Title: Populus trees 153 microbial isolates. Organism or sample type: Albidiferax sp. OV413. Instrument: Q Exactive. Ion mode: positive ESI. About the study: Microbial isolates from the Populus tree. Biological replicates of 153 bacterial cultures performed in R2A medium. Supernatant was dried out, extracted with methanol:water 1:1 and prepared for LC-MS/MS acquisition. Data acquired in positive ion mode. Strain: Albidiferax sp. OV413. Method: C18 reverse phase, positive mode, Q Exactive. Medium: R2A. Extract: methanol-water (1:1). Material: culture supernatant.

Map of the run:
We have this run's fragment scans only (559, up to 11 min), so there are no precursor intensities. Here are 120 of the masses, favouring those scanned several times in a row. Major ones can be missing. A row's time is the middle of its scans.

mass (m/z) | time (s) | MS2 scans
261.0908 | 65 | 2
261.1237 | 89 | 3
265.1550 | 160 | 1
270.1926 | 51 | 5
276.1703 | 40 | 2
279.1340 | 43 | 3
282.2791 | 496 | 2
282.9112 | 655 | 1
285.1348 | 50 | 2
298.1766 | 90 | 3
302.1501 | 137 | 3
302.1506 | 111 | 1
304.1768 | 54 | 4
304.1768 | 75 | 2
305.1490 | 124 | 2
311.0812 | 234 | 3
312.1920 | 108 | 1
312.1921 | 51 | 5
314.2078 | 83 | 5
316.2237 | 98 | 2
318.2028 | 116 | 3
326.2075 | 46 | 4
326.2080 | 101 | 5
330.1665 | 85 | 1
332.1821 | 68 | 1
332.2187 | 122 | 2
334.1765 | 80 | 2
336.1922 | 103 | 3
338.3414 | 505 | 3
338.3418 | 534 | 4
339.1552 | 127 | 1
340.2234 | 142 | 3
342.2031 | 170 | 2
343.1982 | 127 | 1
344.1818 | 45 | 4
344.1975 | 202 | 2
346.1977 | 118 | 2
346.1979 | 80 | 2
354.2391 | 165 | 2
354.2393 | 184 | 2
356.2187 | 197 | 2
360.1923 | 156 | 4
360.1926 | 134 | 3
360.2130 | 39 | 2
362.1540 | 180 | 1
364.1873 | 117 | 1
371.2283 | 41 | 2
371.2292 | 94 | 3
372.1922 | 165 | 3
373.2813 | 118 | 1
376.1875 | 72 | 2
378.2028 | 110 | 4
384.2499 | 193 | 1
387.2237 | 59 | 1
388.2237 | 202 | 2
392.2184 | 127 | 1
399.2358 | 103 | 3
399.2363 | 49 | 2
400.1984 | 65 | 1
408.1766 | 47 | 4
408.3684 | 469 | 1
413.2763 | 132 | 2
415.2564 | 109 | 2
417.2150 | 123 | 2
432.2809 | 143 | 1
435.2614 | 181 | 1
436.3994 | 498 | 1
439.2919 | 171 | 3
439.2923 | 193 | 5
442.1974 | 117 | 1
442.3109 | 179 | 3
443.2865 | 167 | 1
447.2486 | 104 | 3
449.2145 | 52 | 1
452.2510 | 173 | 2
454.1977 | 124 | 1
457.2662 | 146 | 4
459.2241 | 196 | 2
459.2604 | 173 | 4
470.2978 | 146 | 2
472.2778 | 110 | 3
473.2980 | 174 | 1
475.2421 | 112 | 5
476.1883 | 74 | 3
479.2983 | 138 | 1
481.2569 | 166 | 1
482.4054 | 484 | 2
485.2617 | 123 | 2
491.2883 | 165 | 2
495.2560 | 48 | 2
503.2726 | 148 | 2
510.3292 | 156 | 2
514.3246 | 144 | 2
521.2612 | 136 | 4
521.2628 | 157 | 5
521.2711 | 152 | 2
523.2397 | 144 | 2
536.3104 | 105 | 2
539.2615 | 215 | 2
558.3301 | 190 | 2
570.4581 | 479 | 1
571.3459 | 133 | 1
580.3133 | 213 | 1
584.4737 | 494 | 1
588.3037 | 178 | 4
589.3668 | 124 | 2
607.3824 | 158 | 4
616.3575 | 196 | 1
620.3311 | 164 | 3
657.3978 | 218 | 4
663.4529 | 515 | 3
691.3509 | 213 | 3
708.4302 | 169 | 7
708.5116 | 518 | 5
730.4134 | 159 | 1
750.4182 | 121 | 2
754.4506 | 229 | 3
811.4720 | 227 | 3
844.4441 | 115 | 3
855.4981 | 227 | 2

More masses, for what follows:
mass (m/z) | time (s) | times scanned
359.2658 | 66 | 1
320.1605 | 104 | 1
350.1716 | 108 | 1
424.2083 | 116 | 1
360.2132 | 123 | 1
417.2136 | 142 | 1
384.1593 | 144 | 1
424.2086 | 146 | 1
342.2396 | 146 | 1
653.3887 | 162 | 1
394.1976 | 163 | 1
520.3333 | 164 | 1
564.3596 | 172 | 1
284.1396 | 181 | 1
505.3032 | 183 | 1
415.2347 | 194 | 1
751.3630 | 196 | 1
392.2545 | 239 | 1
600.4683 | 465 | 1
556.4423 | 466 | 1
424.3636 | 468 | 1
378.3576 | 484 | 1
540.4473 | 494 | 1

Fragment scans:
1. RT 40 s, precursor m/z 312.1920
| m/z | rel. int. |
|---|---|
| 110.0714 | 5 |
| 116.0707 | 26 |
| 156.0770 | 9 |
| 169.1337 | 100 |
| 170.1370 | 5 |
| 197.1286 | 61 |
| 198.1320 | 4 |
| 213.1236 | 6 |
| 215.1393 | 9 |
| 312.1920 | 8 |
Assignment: Tentatively Pro-Val-Pro, CC(C)C(NC(=O)C1CCCN1)C(=O)N1CCCC1C(=O)O or a related isomer (C15H25N3O4, [M+H]+). Estimated probability 0.52. Class: Carboxylic acids and derivatives.
Possible structures for C15H25N3O4 [M+H]+ (probability):
  Pro-Val-Pro, CC(C)C(NC(=O)C1CCCN1)C(=O)N1CCCC1C(=O)O, p=0.42
  Val-pro-pro, CC(C)C(N)C(=O)N1CCCC1C(=O)N1CCCC1C(=O)O, p=0.11
  not listed, p=0.47
Assigned peaks:
  312.1920: C15H26N3O4+ precursor
  215.1393: C10H19N2O3+ (loss of C5H7NO)
  213.1236: C10H17N2O3+ (loss of C5H9NO)
  197.1286: C10H17N2O2+ (loss of C5H9NO2)
  169.1337: C9H17N2O+ (loss of C6H9NO3)
  156.0770: C6H10N3O2+ (loss of C9H16O2)
  116.0707: C5H10NO2+ (loss of C10H16N2O2)
  110.0714: C5H8N3+

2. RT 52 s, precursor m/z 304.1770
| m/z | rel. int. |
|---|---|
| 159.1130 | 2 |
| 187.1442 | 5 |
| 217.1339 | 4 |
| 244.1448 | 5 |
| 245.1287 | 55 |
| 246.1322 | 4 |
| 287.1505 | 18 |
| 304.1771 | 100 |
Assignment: Tentatively N=C(N)NCCCC1NC(=O)C(Cc2ccccc2)NC1=O or a related isomer (C15H21N5O2, [M+H]+). Estimated probability 0.65. Class: Carboxylic acids and derivatives.
Assigned peaks:
  304.1771: C15H22N5O2+ precursor
  287.1505: C15H19N4O2+ (loss of NH3)
  245.1287: C14H17N2O2+ (loss of CH5N3)
  244.1448: C14H18N3O+ (loss of CH4N2O)
  217.1339: C13H17N2O+ (loss of C2H5N3O)
  187.1442: C9H19N2O2+ (loss of C6H3N3)

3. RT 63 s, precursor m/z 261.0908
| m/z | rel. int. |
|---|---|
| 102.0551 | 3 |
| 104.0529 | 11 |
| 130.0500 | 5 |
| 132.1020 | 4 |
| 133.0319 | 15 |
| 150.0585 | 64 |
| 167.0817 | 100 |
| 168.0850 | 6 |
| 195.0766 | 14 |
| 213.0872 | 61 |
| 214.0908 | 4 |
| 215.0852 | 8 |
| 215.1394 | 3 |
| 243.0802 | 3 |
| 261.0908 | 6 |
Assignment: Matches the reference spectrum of PyroGlu-Met. Formula C10H16N2O4S, ion [M+H]+, structure CSCCC(NC(=O)C1CCC(=O)N1)C(=O)O.
Assigned peaks:
  261.0908: C10H17N2O4S+ precursor
  243.0802: C10H15N2O3S+ (loss of H2O)
  215.0852: C9H15N2O2S+ (loss of CH2O2)
  213.0872: C9H13N2O4+ (loss of CH4S)
  195.0766: C9H11N2O3+
  167.0817: C8H11N2O2+ (loss of C2H6O2S)
  150.0585: C5H12NO2S+ from *NC(CCSC)C(=O)O
  133.0319: C5H9O2S+ from *C(CCSC)C(=O)O
  132.1020: C6H14NO2+ (loss of C4H3NO2S)
  130.0500: C5H8NO3+ (loss of C5H9NOS)
  104.0529: C4H10NS+ (loss of C6H7NO4)
  102.0551: C4H8NO2+ (loss of C6H9NO2S)

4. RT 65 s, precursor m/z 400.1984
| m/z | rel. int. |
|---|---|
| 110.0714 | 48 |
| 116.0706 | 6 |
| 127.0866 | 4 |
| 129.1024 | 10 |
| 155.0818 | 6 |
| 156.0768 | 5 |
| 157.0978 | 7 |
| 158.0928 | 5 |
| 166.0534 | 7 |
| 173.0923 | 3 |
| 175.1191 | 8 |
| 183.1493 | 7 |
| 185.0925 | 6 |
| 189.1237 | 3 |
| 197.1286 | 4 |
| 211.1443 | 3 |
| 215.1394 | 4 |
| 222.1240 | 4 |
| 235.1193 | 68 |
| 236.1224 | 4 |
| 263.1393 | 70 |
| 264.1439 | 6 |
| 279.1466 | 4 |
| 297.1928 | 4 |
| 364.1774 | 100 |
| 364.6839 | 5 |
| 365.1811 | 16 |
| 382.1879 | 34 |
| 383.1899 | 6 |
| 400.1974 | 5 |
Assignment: Tentatively NC(Cc1cnc[nH]1)C(=O)N1CCCC1C(=O)NC(Cc1ccccc1)C(=O)O or a related isomer (C20H25N5O4, [M+H]+). Estimated probability 0.62. Class: Polypeptides.
Assigned peaks:
  400.1974: C20H26N5O4+ precursor
  382.1879: C20H24N5O3+ (loss of H2O)
  364.1774: C20H22N5O2+ (loss of 2 H2O)
  263.1393: C14H19N2O3+ (loss of C6H7N3O)
  235.1193: C11H15N4O2+ (loss of C9H11NO2)
  222.1240: C11H16N3O2+ (loss of C9H10N2O2)
  185.0925: C8H13N2O3+
  183.1493: C10H19N2O+
  175.1191: C6H15N4O2+
  158.0928: C6H12N3O2+
  157.0978: C7H13N2O2+
  156.0768: C6H10N3O2+
  155.0818: C7H11N2O2+
  116.0706: C5H10NO2+
  110.0714: C5H8N3+

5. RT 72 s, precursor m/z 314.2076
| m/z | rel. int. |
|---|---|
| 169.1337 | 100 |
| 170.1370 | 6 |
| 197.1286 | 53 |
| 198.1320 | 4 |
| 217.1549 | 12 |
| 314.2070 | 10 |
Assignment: [M+H]+ of C15H27N3O4; probably Pro-Val-Val, CC(C)C(NC(=O)C(NC(=O)C1CCCN1)C(C)C)C(=O)O or a near isomer. Estimated probability 0.79. Class: Polypeptides.
Assigned peaks:
  314.2070: C15H28N3O4+ precursor
  217.1549: C10H21N2O3+ (loss of C5H7NO)
  197.1286: C10H17N2O2+ (loss of C5H11NO2)
  169.1337: C9H17N2O+ (loss of C6H11NO3)

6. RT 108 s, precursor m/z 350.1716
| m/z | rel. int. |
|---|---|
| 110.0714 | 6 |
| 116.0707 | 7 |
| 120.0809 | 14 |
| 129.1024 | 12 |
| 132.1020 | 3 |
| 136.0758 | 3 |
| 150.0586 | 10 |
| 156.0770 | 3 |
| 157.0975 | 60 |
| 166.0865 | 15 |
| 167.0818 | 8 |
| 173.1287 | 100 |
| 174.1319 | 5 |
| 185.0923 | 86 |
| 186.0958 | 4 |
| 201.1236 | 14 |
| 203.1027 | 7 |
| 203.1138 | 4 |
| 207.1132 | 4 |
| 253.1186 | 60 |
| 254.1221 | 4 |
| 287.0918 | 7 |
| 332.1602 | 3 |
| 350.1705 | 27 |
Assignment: Tentatively Pro-Ser-Phe, O=C(O)C(Cc1ccccc1)NC(=O)C(CO)NC(=O)C1CCCN1 or a related isomer (C17H23N3O5, [M+H]+). Estimated probability 0.52.
Possible structures for C17H23N3O5 [M+H]+ (probability):
  Pro-Ser-Phe, O=C(O)C(Cc1ccccc1)NC(=O)C(CO)NC(=O)C1CCCN1, p=0.35
  not listed, p=0.65
Assigned peaks:
  350.1705: C17H24N3O5+ precursor
  253.1186: C12H17N2O4+ (loss of C5H7NO)
  207.1132: C11H15N2O2+ (loss of C6H9NO3)
  203.1027: C8H15N2O4+ (loss of C9H9NO)
  201.1236: C9H17N2O3+ (loss of C8H7NO2)
  185.0923: C8H13N2O3+ (loss of C9H11NO2)
  173.1287: C8H17N2O2+ (loss of C9H7NO3)
  167.0818: C8H11N2O2+ (loss of C9H13NO3)
  166.0865: C9H12NO2+ (loss of C8H12N2O3)
  157.0975: C7H13N2O2+ (loss of C10H11NO3)
  116.0707: C5H10NO2+
  110.0714: C5H8N3+

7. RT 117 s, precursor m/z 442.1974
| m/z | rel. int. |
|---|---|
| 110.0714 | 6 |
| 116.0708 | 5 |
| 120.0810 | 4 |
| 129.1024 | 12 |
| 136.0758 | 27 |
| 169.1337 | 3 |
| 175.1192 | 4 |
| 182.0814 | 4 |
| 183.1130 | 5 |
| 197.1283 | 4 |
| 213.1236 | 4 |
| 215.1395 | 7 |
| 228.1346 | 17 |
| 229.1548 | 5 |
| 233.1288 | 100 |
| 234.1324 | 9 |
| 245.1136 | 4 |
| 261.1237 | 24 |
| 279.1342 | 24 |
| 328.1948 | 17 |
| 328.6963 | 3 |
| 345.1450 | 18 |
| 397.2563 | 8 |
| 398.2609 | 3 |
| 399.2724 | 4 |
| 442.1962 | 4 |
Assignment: Tentatively Pro-Tyr-Tyr, O=C(O)C(Cc1ccc(O)cc1)NC(=O)C(Cc1ccc(O)cc1)NC(=O)C1CCCN1 or a related isomer (C23H27N3O6, [M+H]+). Estimated probability 0.52. Class: Polypeptides.
Possible structures for C23H27N3O6 [M+H]+ (probability):
  Pro-Tyr-Tyr, O=C(O)C(Cc1ccc(O)cc1)NC(=O)C(Cc1ccc(O)cc1)NC(=O)C1CCCN1, p=0.38
  not listed, p=0.62
Assigned peaks:
  442.1962: C23H28N3O6+ precursor
  345.1450: C18H21N2O5+ (loss of C5H7NO)
  279.1342: C14H19N2O4+ (loss of C9H9NO2)
  261.1237: C14H17N2O3+ (loss of C9H11NO3)
  233.1288: C13H17N2O2+
  229.1548: C11H21N2O3+
  228.1346: C10H18N3O3+
  215.1395: C10H19N2O3+
  213.1236: C10H17N2O3+
  183.1130: C9H15N2O2+
  182.0814: C9H12NO3+
  136.0758: C8H10NO+
  116.0708: C5H10NO2+
  110.0714: C5H8N3+

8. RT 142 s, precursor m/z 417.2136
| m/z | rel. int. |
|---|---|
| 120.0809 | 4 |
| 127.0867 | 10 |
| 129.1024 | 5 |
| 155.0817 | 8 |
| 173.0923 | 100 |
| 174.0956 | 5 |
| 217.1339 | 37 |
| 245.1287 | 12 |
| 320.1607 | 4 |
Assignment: Tentatively O=C(O)CNC(=O)C1CCCN1C(=O)C(Cc1ccccc1)NC(=O)C1CCCN1 or a related isomer (C21H28N4O5, [M+H]+). Estimated probability 0.53.
Assigned peaks:
  245.1287: C14H17N2O2+ (loss of C7H12N2O3)
  217.1339: C13H17N2O+
  173.0923: C7H13N2O3+
  155.0817: C7H11N2O2+
  127.0867: C6H11N2O+

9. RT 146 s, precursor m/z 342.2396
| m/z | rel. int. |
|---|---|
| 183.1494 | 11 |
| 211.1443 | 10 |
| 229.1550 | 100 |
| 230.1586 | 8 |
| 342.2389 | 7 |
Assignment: [M+H]+ of diprotin A (C17H31N3O4); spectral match. CCC(C)C(N)C(=O)N1CCCC1C(=O)NC(C(=O)O)C(C)CC A positional isomer or stereoisomer could give the same spectrum. Class: Organic acids and derivatives / Carboxylic acids and derivatives.
Assigned peaks:
  342.2389: C17H32N3O4+ precursor
  229.1550: C11H21N2O3+ (loss of C6H11NO)
  211.1443: C11H19N2O2+ (loss of C6H13NO2)
  183.1494: C10H19N2O+ (loss of C7H13NO3)

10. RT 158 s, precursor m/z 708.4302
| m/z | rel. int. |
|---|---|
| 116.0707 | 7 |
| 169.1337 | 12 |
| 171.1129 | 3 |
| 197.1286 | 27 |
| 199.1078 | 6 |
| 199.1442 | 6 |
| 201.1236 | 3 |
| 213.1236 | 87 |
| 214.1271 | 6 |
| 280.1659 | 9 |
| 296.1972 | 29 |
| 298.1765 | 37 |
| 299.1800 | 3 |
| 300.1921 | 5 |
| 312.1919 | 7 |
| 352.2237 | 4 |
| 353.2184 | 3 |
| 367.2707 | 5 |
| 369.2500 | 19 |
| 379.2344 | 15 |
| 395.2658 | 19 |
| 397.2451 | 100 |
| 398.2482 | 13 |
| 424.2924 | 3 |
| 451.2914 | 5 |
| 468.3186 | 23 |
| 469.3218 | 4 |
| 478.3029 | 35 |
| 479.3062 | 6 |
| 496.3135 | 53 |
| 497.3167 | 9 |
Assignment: [M+H]+ of C34H57N7O9; probably CC(C)C(NC(=O)C(NC(=O)C1CCCN1C(=O)C(N)C(C)O)C(C)C)C(=O)NC(C(=O)N1CCCC1C(=O)N1CCCC1C(=O)O)C(C)C or a near isomer. Estimated probability 0.80. Class: Polypeptides.
Assigned peaks:
  496.3135: C24H42N5O6+
  312.1919: C15H26N3O4+
  300.1921: C14H26N3O4+
  298.1765: C14H24N3O4+
  296.1972: C15H26N3O3+
  280.1659: C14H22N3O3+
  213.1236: C10H17N2O3+
  199.1442: C10H19N2O2+
  199.1078: C9H15N2O3+
  197.1286: C10H17N2O2+
  169.1337: C9H17N2O+
  116.0707: C5H10NO2+

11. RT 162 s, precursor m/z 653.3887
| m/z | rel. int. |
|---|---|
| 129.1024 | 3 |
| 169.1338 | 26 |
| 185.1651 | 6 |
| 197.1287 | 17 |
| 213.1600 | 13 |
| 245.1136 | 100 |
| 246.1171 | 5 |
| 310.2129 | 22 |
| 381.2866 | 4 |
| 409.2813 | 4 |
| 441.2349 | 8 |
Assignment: Tentatively CC(C)CC(NC(=O)C(N)C(C)C)C(=O)N1CCCC1C(=O)NC(C(=O)N1CCCC1C(=O)NC(CCC(=O)O)C(=O)O)C(C)C or a related isomer (C31H52N6O9, [M+H]+). Estimated probability 0.57.
Assigned peaks:
  441.2349: C20H33N4O7+
  381.2866: C20H37N4O3+
  310.2129: C16H28N3O3+
  245.1136: C10H17N2O5+
  213.1600: C11H21N2O2+
  197.1287: C10H17N2O2+
  185.1651: C10H21N2O+
  169.1338: C9H17N2O+

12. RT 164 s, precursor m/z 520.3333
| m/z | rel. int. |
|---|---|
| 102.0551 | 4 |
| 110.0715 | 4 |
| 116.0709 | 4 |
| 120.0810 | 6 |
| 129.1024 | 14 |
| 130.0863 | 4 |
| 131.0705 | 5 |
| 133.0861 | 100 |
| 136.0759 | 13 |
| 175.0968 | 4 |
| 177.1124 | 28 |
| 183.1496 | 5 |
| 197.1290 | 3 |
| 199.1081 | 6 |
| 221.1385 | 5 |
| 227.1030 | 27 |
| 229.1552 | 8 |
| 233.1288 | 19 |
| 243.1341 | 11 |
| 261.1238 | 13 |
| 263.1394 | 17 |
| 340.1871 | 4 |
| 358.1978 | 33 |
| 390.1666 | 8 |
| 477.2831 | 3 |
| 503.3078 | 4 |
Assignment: [M+NH4]+ of C22H46O12; probably undecaethylene glycol, OCCOCCOCCOCCOCCOCCOCCOCCOCCOCCOCCO or a near isomer. Estimated probability 0.78. Class: Organooxygen compounds.
Possible structures for C22H46O12 [M+NH4]+ (probability):
  undecaethylene glycol, OCCOCCOCCOCCOCCOCCOCCOCCOCCOCCOCCO, p=0.39
  not listed, p=0.61
Assigned peaks:
  221.1385: C10H21O5+
  177.1124: C8H17O4+
  133.0861: C6H13O3+
  131.0705: C6H11O3+

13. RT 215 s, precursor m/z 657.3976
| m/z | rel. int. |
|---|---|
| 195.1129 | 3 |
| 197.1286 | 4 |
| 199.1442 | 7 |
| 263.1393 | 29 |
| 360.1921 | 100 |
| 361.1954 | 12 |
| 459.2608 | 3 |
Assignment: [M+H]+ of C34H52N6O7; probably CC(C)C(N)C(=O)NC(C(=O)NC(C(=O)N1CCCC1C(=O)N1CCCC1C(=O)NC(Cc1ccccc1)C(=O)O)C(C)C)C(C)C or a near isomer. Estimated probability 0.72. Class: Polypeptides.
Assigned peaks:
  360.1921: C19H26N3O4+
  263.1393: C14H19N2O3+
  199.1442: C10H19N2O2+
  197.1286: C10H17N2O2+

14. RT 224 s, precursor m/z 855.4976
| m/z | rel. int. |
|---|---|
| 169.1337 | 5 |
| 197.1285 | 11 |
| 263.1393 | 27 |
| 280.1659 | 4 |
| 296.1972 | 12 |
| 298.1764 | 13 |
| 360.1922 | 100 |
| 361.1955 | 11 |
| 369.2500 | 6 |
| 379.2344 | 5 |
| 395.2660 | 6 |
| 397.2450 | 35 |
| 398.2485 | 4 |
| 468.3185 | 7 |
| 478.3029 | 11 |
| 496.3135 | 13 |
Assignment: Tentatively CC(C)C(NC(=O)C(NC(=O)C1CCCN1C(=O)C(N)C(C)O)C(C)C)C(=O)NC(C(=O)N1CCCC1C(=O)N1CCCC1C(=O)NC(Cc1ccccc1)C(=O)O)C(C)C or a related isomer (C43H66N8O10, [M+H]+). Estimated probability 0.63. Class: Polypeptides.
Assigned peaks:
  298.1764: C14H24N3O4+
  296.1972: C15H26N3O3+
  263.1393: C14H19N2O3+
  197.1285: C10H17N2O2+
  169.1337: C9H17N2O+

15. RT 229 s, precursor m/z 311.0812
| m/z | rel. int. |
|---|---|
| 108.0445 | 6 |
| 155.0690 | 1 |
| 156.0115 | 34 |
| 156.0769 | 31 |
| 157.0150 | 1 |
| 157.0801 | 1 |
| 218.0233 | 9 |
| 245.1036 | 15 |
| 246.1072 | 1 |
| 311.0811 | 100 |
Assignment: Level 2: Sulfadimethoxine | C12H14N4O4S | [M+H]+ | COc1cc(NS(=O)(=O)c2ccc(N)cc2)nc(OC)n1.
Assigned peaks:
  311.0811: C12H15N4O4S+ precursor
  245.1036: C12H13N4O2+ (loss of H2O2S)
  218.0233: C6H8N3O4S+ from *S(=O)(=O)Nc1cc(OC)nc(OC)n1
  156.0769: C6H10N3O2+ from *Nc1cc(OC)nc(OC)n1
  156.0115: C6H6NO2S+ from *S(=O)(=O)c1ccc(N)cc1
  108.0445: C6H6NO+

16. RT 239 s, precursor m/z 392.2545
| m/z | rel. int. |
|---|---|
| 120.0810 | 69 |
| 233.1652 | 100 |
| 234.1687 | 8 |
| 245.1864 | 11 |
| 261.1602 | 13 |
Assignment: Tentatively Phe-Leu-Leu, CC(C)CC(NC(=O)C(CC(C)C)NC(=O)C(N)Cc1ccccc1)C(=O)O or a related isomer (C21H33N3O4, [M+H]+). Estimated probability 0.53. Class: Polypeptides.
Possible structures for C21H33N3O4 [M+H]+ (probability):
  Phe-Leu-Leu, CC(C)CC(NC(=O)C(CC(C)C)NC(=O)C(N)Cc1ccccc1)C(=O)O, p=0.34
  Phe-Leu-Ile, CCC(C)C(NC(=O)C(CC(C)C)NC(=O)C(N)Cc1ccccc1)C(=O)O, p=0.14
  Phe-Ile-Leu, CCC(C)C(NC(=O)C(N)Cc1ccccc1)C(=O)NC(CC(C)C)C(=O)O, p=0.08
  Phe-Ile-Ile, CCC(C)C(NC(=O)C(NC(=O)C(N)Cc1ccccc1)C(C)CC)C(=O)O, p=0.05
  not listed, p=0.39
Assigned peaks:
  261.1602: C15H21N2O2+ (loss of C6H13NO2)
  245.1864: C12H25N2O3+ (loss of C9H9NO)
  233.1652: C14H21N2O+ (loss of C7H13NO3)

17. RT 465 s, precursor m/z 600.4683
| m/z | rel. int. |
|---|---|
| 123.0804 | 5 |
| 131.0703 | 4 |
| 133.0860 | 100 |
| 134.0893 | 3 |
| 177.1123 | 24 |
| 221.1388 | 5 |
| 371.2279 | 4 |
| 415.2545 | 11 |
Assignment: [M+NH4]+ of C30H62O10; probably Polidocanol, CCCCCCCCCCCCOCCOCCOCCOCCOCCOCCOCCOCCOCCO or a near isomer. Estimated probability 0.76.
Assigned peaks:
  415.2545: C18H39O10+ (loss of C12H27N)
  221.1388: C10H21O5+
  177.1123: C8H17O4+
  133.0860: C6H13O3+
  123.0804: C8H11O+

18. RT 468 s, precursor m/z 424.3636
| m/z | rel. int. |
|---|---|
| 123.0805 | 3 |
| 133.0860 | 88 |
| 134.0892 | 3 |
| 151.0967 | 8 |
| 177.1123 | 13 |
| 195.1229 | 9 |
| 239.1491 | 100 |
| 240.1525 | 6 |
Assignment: [M+NH4]+ of C22H46O6; probably Laureth-5, CCCCCCCCCCCCOCCOCCOCCOCCOCCO or a near isomer. Estimated probability 0.79. Class: Organooxygen compounds.
Possible structures for C22H46O6 [M+NH4]+ (probability):
  Laureth-5, CCCCCCCCCCCCOCCOCCOCCOCCOCCO, p=0.44
  CCCCCCCCCCC(C)OCCOCCOCCOCCOCCO, p=0.17
  CCCCCCCCCC(CC)OCCOCCOCCOCCOCCO, p=0.04
  CCCCCCCC(CCCC)OCCOCCOCCOCCOCCO, p=0.03
  not listed, p=0.32
Assigned peaks:
  239.1491: C10H23O6+ (loss of C12H27N)
  195.1229: C8H19O5+
  151.0967: C6H15O4+

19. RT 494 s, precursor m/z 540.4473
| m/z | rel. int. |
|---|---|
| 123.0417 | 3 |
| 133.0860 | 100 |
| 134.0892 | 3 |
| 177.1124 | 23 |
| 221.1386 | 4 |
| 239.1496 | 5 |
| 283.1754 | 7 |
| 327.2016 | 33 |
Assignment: Tentatively CCCCCCCCCCCCCCOCCOCCOCCOCCOCCOCCOCCO or a related isomer (C28H58O8, [M+NH4]+). Estimated probability 0.51. Class: Organooxygen compounds.
Assigned peaks:
  327.2016: C14H31O8+
  283.1754: C12H27O7+
  239.1496: C10H23O6+

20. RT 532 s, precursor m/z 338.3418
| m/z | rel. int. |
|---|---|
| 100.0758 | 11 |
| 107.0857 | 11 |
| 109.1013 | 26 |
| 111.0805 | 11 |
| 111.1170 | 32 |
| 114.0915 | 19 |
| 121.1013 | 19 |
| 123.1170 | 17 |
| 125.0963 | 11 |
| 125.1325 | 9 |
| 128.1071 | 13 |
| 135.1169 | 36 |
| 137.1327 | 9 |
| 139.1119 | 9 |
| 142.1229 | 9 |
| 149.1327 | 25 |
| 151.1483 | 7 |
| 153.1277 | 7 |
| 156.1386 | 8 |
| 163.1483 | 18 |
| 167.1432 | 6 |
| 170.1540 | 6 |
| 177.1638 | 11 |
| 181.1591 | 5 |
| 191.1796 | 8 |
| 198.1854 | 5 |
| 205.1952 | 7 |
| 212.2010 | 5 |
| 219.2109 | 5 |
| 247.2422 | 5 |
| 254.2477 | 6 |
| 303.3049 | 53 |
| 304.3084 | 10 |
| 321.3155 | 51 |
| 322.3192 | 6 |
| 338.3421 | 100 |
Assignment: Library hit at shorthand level: FA 22:1 amide | C22H43NO | [M+H]+. Compound class: fatty acid amide.
Assigned peaks:
  338.3421: C22H44NO+ precursor
  321.3155: C22H41O+ (loss of NH3)
  303.3049: C22H39+ (loss of H2O + NH3)
  254.2477: C16H32NO+ (loss of C6H12)
  212.2010: C13H26NO+ (loss of C9H18)
  198.1854: C12H24NO+ (loss of C10H20)
  181.1591: C12H21O+ (loss of C10H23N)
  177.1638: C13H21+
  170.1540: C10H20NO+ (loss of C12H24)
  167.1432: C11H19O+ (loss of C11H25N)
  163.1483: C12H19+
  156.1386: C9H18NO+ (loss of C13H26)
  153.1277: C10H17O+ (loss of C12H27N)
  151.1483: C11H19+ (loss of C11H25NO)
  149.1327: C11H17+
  142.1229: C8H16NO+ (loss of C14H28)
  139.1119: C9H15O+ (loss of C13H29N)
  137.1327: C10H17+
  135.1169: C10H15+
  128.1071: C7H14NO+
  125.1325: C9H17+
  123.1170: C9H15+
  121.1013: C9H13+
  114.0915: C6H12NO+
  111.1170: C8H15+
  109.1013: C8H13+

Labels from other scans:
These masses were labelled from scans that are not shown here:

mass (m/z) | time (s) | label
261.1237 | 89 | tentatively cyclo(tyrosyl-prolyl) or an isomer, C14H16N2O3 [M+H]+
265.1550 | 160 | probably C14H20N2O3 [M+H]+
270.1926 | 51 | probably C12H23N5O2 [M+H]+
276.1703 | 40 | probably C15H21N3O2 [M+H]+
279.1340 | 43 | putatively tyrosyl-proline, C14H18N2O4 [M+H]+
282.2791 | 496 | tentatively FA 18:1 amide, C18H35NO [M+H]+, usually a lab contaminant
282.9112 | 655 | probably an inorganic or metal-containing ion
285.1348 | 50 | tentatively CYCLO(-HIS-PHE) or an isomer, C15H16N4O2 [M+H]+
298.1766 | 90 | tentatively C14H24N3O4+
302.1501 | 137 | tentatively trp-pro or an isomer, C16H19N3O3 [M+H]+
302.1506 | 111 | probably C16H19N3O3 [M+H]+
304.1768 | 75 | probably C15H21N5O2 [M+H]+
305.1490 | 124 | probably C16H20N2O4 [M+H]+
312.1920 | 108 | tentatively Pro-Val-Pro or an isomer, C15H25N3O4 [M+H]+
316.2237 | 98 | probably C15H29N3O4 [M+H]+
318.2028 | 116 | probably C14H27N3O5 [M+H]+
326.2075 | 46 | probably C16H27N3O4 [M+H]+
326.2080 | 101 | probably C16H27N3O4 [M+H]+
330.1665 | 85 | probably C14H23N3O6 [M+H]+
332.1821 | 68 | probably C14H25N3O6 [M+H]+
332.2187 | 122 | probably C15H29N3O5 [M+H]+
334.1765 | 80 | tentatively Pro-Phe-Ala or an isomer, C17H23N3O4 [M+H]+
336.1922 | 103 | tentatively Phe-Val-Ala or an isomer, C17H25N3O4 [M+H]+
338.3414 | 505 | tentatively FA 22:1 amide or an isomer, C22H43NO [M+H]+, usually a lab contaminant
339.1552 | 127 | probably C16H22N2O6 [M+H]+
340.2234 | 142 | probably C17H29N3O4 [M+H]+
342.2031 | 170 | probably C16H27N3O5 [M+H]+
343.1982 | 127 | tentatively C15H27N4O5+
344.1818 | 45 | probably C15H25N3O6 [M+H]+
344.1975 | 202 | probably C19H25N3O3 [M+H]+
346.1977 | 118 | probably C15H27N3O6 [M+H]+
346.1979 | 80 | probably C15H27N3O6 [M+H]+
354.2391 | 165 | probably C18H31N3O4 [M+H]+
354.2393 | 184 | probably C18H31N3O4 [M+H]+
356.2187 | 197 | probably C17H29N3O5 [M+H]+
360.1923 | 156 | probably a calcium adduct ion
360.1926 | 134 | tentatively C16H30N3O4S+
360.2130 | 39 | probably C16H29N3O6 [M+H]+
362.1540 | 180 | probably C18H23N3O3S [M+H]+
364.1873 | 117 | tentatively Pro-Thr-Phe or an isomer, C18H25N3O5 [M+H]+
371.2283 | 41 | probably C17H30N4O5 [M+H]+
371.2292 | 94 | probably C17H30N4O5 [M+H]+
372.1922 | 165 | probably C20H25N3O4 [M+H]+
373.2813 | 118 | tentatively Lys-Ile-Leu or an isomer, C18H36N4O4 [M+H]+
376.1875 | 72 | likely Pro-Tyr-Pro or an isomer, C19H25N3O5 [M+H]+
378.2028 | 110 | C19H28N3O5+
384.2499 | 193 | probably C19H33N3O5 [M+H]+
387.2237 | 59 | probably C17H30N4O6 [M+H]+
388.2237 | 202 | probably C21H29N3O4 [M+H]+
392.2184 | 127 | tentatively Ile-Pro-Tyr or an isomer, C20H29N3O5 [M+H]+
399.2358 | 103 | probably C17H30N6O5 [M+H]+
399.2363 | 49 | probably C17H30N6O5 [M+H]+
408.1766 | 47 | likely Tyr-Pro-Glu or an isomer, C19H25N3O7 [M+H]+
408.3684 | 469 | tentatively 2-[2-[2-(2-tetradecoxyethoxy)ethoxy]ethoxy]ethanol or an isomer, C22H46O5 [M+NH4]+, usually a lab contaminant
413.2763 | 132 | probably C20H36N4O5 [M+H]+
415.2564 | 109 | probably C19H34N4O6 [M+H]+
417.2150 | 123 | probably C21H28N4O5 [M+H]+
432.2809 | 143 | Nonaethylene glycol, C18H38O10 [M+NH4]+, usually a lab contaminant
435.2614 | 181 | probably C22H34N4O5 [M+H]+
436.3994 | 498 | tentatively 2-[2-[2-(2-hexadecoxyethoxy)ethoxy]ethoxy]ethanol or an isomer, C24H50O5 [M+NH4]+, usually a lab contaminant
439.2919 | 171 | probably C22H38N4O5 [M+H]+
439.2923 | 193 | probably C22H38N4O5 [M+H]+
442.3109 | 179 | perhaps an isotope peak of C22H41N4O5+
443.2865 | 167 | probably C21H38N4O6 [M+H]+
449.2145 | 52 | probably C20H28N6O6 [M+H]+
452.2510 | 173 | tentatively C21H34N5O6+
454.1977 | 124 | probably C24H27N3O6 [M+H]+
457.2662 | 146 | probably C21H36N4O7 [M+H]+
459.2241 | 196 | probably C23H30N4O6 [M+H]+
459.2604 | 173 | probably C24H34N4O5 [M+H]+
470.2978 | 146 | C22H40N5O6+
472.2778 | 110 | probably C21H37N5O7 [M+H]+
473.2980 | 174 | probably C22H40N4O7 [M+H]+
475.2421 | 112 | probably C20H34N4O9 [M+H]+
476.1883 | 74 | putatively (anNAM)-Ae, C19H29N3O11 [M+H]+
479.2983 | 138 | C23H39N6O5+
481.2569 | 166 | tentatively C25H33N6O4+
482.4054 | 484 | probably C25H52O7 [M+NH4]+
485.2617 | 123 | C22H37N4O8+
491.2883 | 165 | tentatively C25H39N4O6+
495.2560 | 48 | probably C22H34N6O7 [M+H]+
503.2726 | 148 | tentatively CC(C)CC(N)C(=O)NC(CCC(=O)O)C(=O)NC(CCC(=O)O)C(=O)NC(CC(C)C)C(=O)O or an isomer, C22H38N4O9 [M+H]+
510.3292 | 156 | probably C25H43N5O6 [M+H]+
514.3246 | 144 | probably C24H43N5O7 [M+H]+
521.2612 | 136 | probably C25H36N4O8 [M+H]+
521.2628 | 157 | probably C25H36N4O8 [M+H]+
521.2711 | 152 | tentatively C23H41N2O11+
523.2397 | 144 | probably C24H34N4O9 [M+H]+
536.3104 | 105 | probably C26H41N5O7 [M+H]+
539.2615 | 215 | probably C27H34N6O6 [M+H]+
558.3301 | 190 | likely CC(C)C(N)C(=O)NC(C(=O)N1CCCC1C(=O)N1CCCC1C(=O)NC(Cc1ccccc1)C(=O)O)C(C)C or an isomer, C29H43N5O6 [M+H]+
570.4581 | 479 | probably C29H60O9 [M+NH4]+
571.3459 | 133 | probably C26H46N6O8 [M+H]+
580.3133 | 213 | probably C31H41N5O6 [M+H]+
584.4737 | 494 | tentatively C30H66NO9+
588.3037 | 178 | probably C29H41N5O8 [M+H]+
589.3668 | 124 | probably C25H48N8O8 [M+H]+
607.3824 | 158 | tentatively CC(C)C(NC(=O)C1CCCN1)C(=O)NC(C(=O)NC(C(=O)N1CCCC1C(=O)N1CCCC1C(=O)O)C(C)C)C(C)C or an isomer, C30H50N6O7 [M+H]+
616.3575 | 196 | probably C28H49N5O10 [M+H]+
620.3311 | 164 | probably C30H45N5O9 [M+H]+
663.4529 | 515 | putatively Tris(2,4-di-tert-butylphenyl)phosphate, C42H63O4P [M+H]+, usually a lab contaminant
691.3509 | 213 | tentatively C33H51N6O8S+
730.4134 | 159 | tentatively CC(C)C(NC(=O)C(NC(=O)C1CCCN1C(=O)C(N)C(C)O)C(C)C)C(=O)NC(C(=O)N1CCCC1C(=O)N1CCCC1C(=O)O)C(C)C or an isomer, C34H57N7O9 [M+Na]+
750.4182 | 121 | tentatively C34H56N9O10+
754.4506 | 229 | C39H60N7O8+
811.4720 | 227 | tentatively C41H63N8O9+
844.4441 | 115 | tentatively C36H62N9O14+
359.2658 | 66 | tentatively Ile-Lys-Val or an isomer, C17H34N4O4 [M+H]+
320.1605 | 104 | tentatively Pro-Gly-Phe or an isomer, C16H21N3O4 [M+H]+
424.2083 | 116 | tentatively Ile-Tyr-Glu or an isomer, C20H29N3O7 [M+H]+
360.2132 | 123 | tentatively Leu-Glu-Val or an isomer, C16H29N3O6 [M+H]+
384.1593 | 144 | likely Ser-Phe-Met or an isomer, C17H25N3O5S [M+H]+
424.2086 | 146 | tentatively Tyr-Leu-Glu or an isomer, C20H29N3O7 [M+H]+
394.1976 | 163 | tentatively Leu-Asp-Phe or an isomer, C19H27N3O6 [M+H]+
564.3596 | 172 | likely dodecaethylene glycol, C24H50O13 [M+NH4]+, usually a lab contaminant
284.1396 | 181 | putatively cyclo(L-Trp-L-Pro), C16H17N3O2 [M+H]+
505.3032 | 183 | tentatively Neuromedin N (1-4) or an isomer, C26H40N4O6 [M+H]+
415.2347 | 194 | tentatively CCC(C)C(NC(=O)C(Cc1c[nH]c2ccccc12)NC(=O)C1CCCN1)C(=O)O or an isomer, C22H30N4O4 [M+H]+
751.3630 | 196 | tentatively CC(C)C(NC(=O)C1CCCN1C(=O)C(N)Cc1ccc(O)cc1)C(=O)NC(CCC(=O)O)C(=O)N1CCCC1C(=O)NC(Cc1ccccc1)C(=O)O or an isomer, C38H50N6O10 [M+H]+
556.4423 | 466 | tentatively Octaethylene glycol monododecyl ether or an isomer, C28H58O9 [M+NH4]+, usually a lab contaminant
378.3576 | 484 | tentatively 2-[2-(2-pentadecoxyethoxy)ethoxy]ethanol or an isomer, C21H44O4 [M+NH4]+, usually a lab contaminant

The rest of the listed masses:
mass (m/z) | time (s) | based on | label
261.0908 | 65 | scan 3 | putatively PyroGlu-Met, C10H16N2O4S [M+H]+
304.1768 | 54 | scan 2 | tentatively N=C(N)NCCCC1NC(=O)C(Cc2ccccc2)NC1=O or an isomer, C15H21N5O2 [M+H]+
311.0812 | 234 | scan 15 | putatively Sulfadimethoxine, C12H14N4O4S [M+H]+, often an added standard
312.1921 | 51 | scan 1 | tentatively Pro-Val-Pro or an isomer, C15H25N3O4 [M+H]+
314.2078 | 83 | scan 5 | likely Pro-Val-Val or an isomer, C15H27N3O4 [M+H]+
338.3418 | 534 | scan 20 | putatively FA 22:1 amide, C22H43NO [M+H]+, usually a lab contaminant
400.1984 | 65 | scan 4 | tentatively NC(Cc1cnc[nH]1)C(=O)N1CCCC1C(=O)NC(Cc1ccccc1)C(=O)O or an isomer, C20H25N5O4 [M+H]+
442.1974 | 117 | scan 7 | tentatively Pro-Tyr-Tyr or an isomer, C23H27N3O6 [M+H]+
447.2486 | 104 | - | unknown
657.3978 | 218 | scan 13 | likely CC(C)C(N)C(=O)NC(C(=O)NC(C(=O)N1CCCC1C(=O)N1CCCC1C(=O)NC(Cc1ccccc1)C(=O)O)C(C)C)C(C)C or an isomer, C34H52N6O7 [M+H]+
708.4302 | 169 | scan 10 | likely CC(C)C(NC(=O)C(NC(=O)C1CCCN1C(=O)C(N)C(C)O)C(C)C)C(=O)NC(C(=O)N1CCCC1C(=O)N1CCCC1C(=O)O)C(C)C or an isomer, C34H57N7O9 [M+H]+
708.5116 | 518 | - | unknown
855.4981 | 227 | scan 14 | tentatively CC(C)C(NC(=O)C(NC(=O)C1CCCN1C(=O)C(N)C(C)O)C(C)C)C(=O)NC(C(=O)N1CCCC1C(=O)N1CCCC1C(=O)NC(Cc1ccccc1)C(=O)O)C(C)C or an isomer, C43H66N8O10 [M+H]+
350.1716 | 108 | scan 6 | tentatively Pro-Ser-Phe or an isomer, C17H23N3O5 [M+H]+
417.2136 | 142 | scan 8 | tentatively O=C(O)CNC(=O)C1CCCN1C(=O)C(Cc1ccccc1)NC(=O)C1CCCN1 or an isomer, C21H28N4O5 [M+H]+
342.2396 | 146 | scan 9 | putatively diprotin A or an isomer, C17H31N3O4 [M+H]+
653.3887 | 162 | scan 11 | tentatively CC(C)CC(NC(=O)C(N)C(C)C)C(=O)N1CCCC1C(=O)NC(C(=O)N1CCCC1C(=O)NC(CCC(=O)O)C(=O)O)C(C)C or an isomer, C31H52N6O9 [M+H]+
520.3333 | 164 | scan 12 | likely undecaethylene glycol or an isomer, C22H46O12 [M+NH4]+, usually a lab contaminant
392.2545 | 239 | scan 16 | tentatively Phe-Leu-Leu or an isomer, C21H33N3O4 [M+H]+
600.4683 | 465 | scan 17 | likely Polidocanol or an isomer, C30H62O10 [M+NH4]+, usually a lab contaminant
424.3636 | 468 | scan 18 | likely Laureth-5 or an isomer, C22H46O6 [M+NH4]+, usually a lab contaminant
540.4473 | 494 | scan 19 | tentatively CCCCCCCCCCCCCCOCCOCCOCCOCCOCCOCCOCCO or an isomer, C28H58O8 [M+NH4]+, usually a lab contaminant

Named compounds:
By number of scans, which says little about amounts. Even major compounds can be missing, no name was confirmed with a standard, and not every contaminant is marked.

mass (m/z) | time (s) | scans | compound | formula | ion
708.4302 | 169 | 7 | likely CC(C)C(NC(=O)C(NC(=O)C1CCCN1C(=O)C(N)C(C)O)C(C)C)C(=O)NC(C(=O)N1CCCC1C(=O)N1CCCC1C(=O)O)C(C)C or an isomer | C34H57N7O9 | [M+H]+
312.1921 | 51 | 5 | tentatively Pro-Val-Pro or an isomer | C15H25N3O4 | [M+H]+
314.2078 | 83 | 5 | likely Pro-Val-Val or an isomer | C15H27N3O4 | [M+H]+
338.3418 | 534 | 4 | putatively FA 22:1 amide, usually a lab contaminant | C22H43NO | [M+H]+
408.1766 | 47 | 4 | likely Tyr-Pro-Glu or an isomer | C19H25N3O7 | [M+H]+
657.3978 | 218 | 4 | likely CC(C)C(N)C(=O)NC(C(=O)NC(C(=O)N1CCCC1C(=O)N1CCCC1C(=O)NC(Cc1ccccc1)C(=O)O)C(C)C)C(C)C or an isomer | C34H52N6O7 | [M+H]+
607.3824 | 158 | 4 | tentatively CC(C)C(NC(=O)C1CCCN1)C(=O)NC(C(=O)NC(C(=O)N1CCCC1C(=O)N1CCCC1C(=O)O)C(C)C)C(C)C or an isomer | C30H50N6O7 | [M+H]+
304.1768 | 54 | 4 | tentatively N=C(N)NCCCC1NC(=O)C(Cc2ccccc2)NC1=O or an isomer | C15H21N5O2 | [M+H]+
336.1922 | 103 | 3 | tentatively Phe-Val-Ala or an isomer | C17H25N3O4 | [M+H]+
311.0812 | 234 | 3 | putatively Sulfadimethoxine, often an added standard | C12H14N4O4S | [M+H]+
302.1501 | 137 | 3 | tentatively trp-pro or an isomer | C16H19N3O3 | [M+H]+
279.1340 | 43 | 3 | putatively tyrosyl-proline | C14H18N2O4 | [M+H]+
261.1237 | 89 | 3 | tentatively cyclo(tyrosyl-prolyl) or an isomer | C14H16N2O3 | [M+H]+
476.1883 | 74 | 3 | putatively (anNAM)-Ae | C19H29N3O11 | [M+H]+
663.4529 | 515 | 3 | putatively Tris(2,4-di-tert-butylphenyl)phosphate, usually a lab contaminant | C42H63O4P | [M+H]+
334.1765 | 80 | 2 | tentatively Pro-Phe-Ala or an isomer | C17H23N3O4 | [M+H]+
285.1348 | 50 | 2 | tentatively CYCLO(-HIS-PHE) or an isomer | C15H16N4O2 | [M+H]+
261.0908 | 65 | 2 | putatively PyroGlu-Met | C10H16N2O4S | [M+H]+
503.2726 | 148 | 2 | tentatively CC(C)CC(N)C(=O)NC(CCC(=O)O)C(=O)NC(CCC(=O)O)C(=O)NC(CC(C)C)C(=O)O or an isomer | C22H38N4O9 | [M+H]+
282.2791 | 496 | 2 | tentatively FA 18:1 amide, usually a lab contaminant | C18H35NO | [M+H]+
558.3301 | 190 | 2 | likely CC(C)C(N)C(=O)NC(C(=O)N1CCCC1C(=O)N1CCCC1C(=O)NC(Cc1ccccc1)C(=O)O)C(C)C or an isomer | C29H43N5O6 | [M+H]+
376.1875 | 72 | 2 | likely Pro-Tyr-Pro or an isomer | C19H25N3O5 | [M+H]+
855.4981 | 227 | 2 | tentatively CC(C)C(NC(=O)C(NC(=O)C1CCCN1C(=O)C(N)C(C)O)C(C)C)C(=O)NC(C(=O)N1CCCC1C(=O)N1CCCC1C(=O)NC(Cc1ccccc1)C(=O)O)C(C)C or an isomer | C43H66N8O10 | [M+H]+
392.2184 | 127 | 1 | tentatively Ile-Pro-Tyr or an isomer | C20H29N3O5 | [M+H]+
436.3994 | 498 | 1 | tentatively 2-[2-[2-(2-hexadecoxyethoxy)ethoxy]ethoxy]ethanol or an isomer, usually a lab contaminant | C24H50O5 | [M+NH4]+
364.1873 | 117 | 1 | tentatively Pro-Thr-Phe or an isomer | C18H25N3O5 | [M+H]+
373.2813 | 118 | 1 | tentatively Lys-Ile-Leu or an isomer | C18H36N4O4 | [M+H]+
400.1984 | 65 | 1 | tentatively NC(Cc1cnc[nH]1)C(=O)N1CCCC1C(=O)NC(Cc1ccccc1)C(=O)O or an isomer | C20H25N5O4 | [M+H]+
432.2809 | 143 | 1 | Nonaethylene glycol, usually a lab contaminant | C18H38O10 | [M+NH4]+
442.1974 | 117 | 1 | tentatively Pro-Tyr-Tyr or an isomer | C23H27N3O6 | [M+H]+
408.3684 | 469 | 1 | tentatively 2-[2-[2-(2-tetradecoxyethoxy)ethoxy]ethoxy]ethanol or an isomer, usually a lab contaminant | C22H46O5 | [M+NH4]+
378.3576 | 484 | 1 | tentatively 2-[2-(2-pentadecoxyethoxy)ethoxy]ethanol or an isomer, usually a lab contaminant | C21H44O4 | [M+NH4]+
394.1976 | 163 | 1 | tentatively Leu-Asp-Phe or an isomer | C19H27N3O6 | [M+H]+
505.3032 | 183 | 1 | tentatively Neuromedin N (1-4) or an isomer | C26H40N4O6 | [M+H]+
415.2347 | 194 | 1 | tentatively CCC(C)C(NC(=O)C(Cc1c[nH]c2ccccc12)NC(=O)C1CCCN1)C(=O)O or an isomer | C22H30N4O4 | [M+H]+
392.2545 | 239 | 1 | tentatively Phe-Leu-Leu or an isomer | C21H33N3O4 | [M+H]+
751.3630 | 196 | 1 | tentatively CC(C)C(NC(=O)C1CCCN1C(=O)C(N)Cc1ccc(O)cc1)C(=O)NC(CCC(=O)O)C(=O)N1CCCC1C(=O)NC(Cc1ccccc1)C(=O)O or an isomer | C38H50N6O10 | [M+H]+
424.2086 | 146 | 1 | tentatively Tyr-Leu-Glu or an isomer | C20H29N3O7 | [M+H]+
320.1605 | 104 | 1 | tentatively Pro-Gly-Phe or an isomer | C16H21N3O4 | [M+H]+
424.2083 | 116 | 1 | tentatively Ile-Tyr-Glu or an isomer | C20H29N3O7 | [M+H]+
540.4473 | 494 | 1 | tentatively CCCCCCCCCCCCCCOCCOCCOCCOCCOCCOCCOCCO or an isomer, usually a lab contaminant | C28H58O8 | [M+NH4]+
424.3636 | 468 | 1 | likely Laureth-5 or an isomer, usually a lab contaminant | C22H46O6 | [M+NH4]+
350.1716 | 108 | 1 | tentatively Pro-Ser-Phe or an isomer | C17H23N3O5 | [M+H]+
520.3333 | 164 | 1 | likely undecaethylene glycol or an isomer, usually a lab contaminant | C22H46O12 | [M+NH4]+
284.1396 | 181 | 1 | putatively cyclo(L-Trp-L-Pro) | C16H17N3O2 | [M+H]+
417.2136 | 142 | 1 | tentatively O=C(O)CNC(=O)C1CCCN1C(=O)C(Cc1ccccc1)NC(=O)C1CCCN1 or an isomer | C21H28N4O5 | [M+H]+
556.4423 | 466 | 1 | tentatively Octaethylene glycol monododecyl ether or an isomer, usually a lab contaminant | C28H58O9 | [M+NH4]+
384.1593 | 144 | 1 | likely Ser-Phe-Met or an isomer | C17H25N3O5S | [M+H]+
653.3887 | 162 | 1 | tentatively CC(C)CC(NC(=O)C(N)C(C)C)C(=O)N1CCCC1C(=O)NC(C(=O)N1CCCC1C(=O)NC(CCC(=O)O)C(=O)O)C(C)C or an isomer | C31H52N6O9 | [M+H]+
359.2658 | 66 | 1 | tentatively Ile-Lys-Val or an isomer | C17H34N4O4 | [M+H]+
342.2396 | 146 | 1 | putatively diprotin A or an isomer | C17H31N3O4 | [M+H]+
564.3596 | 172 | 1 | likely dodecaethylene glycol, usually a lab contaminant | C24H50O13 | [M+NH4]+
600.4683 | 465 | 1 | likely Polidocanol or an isomer, usually a lab contaminant | C30H62O10 | [M+NH4]+
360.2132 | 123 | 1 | tentatively Leu-Glu-Val or an isomer | C16H29N3O6 | [M+H]+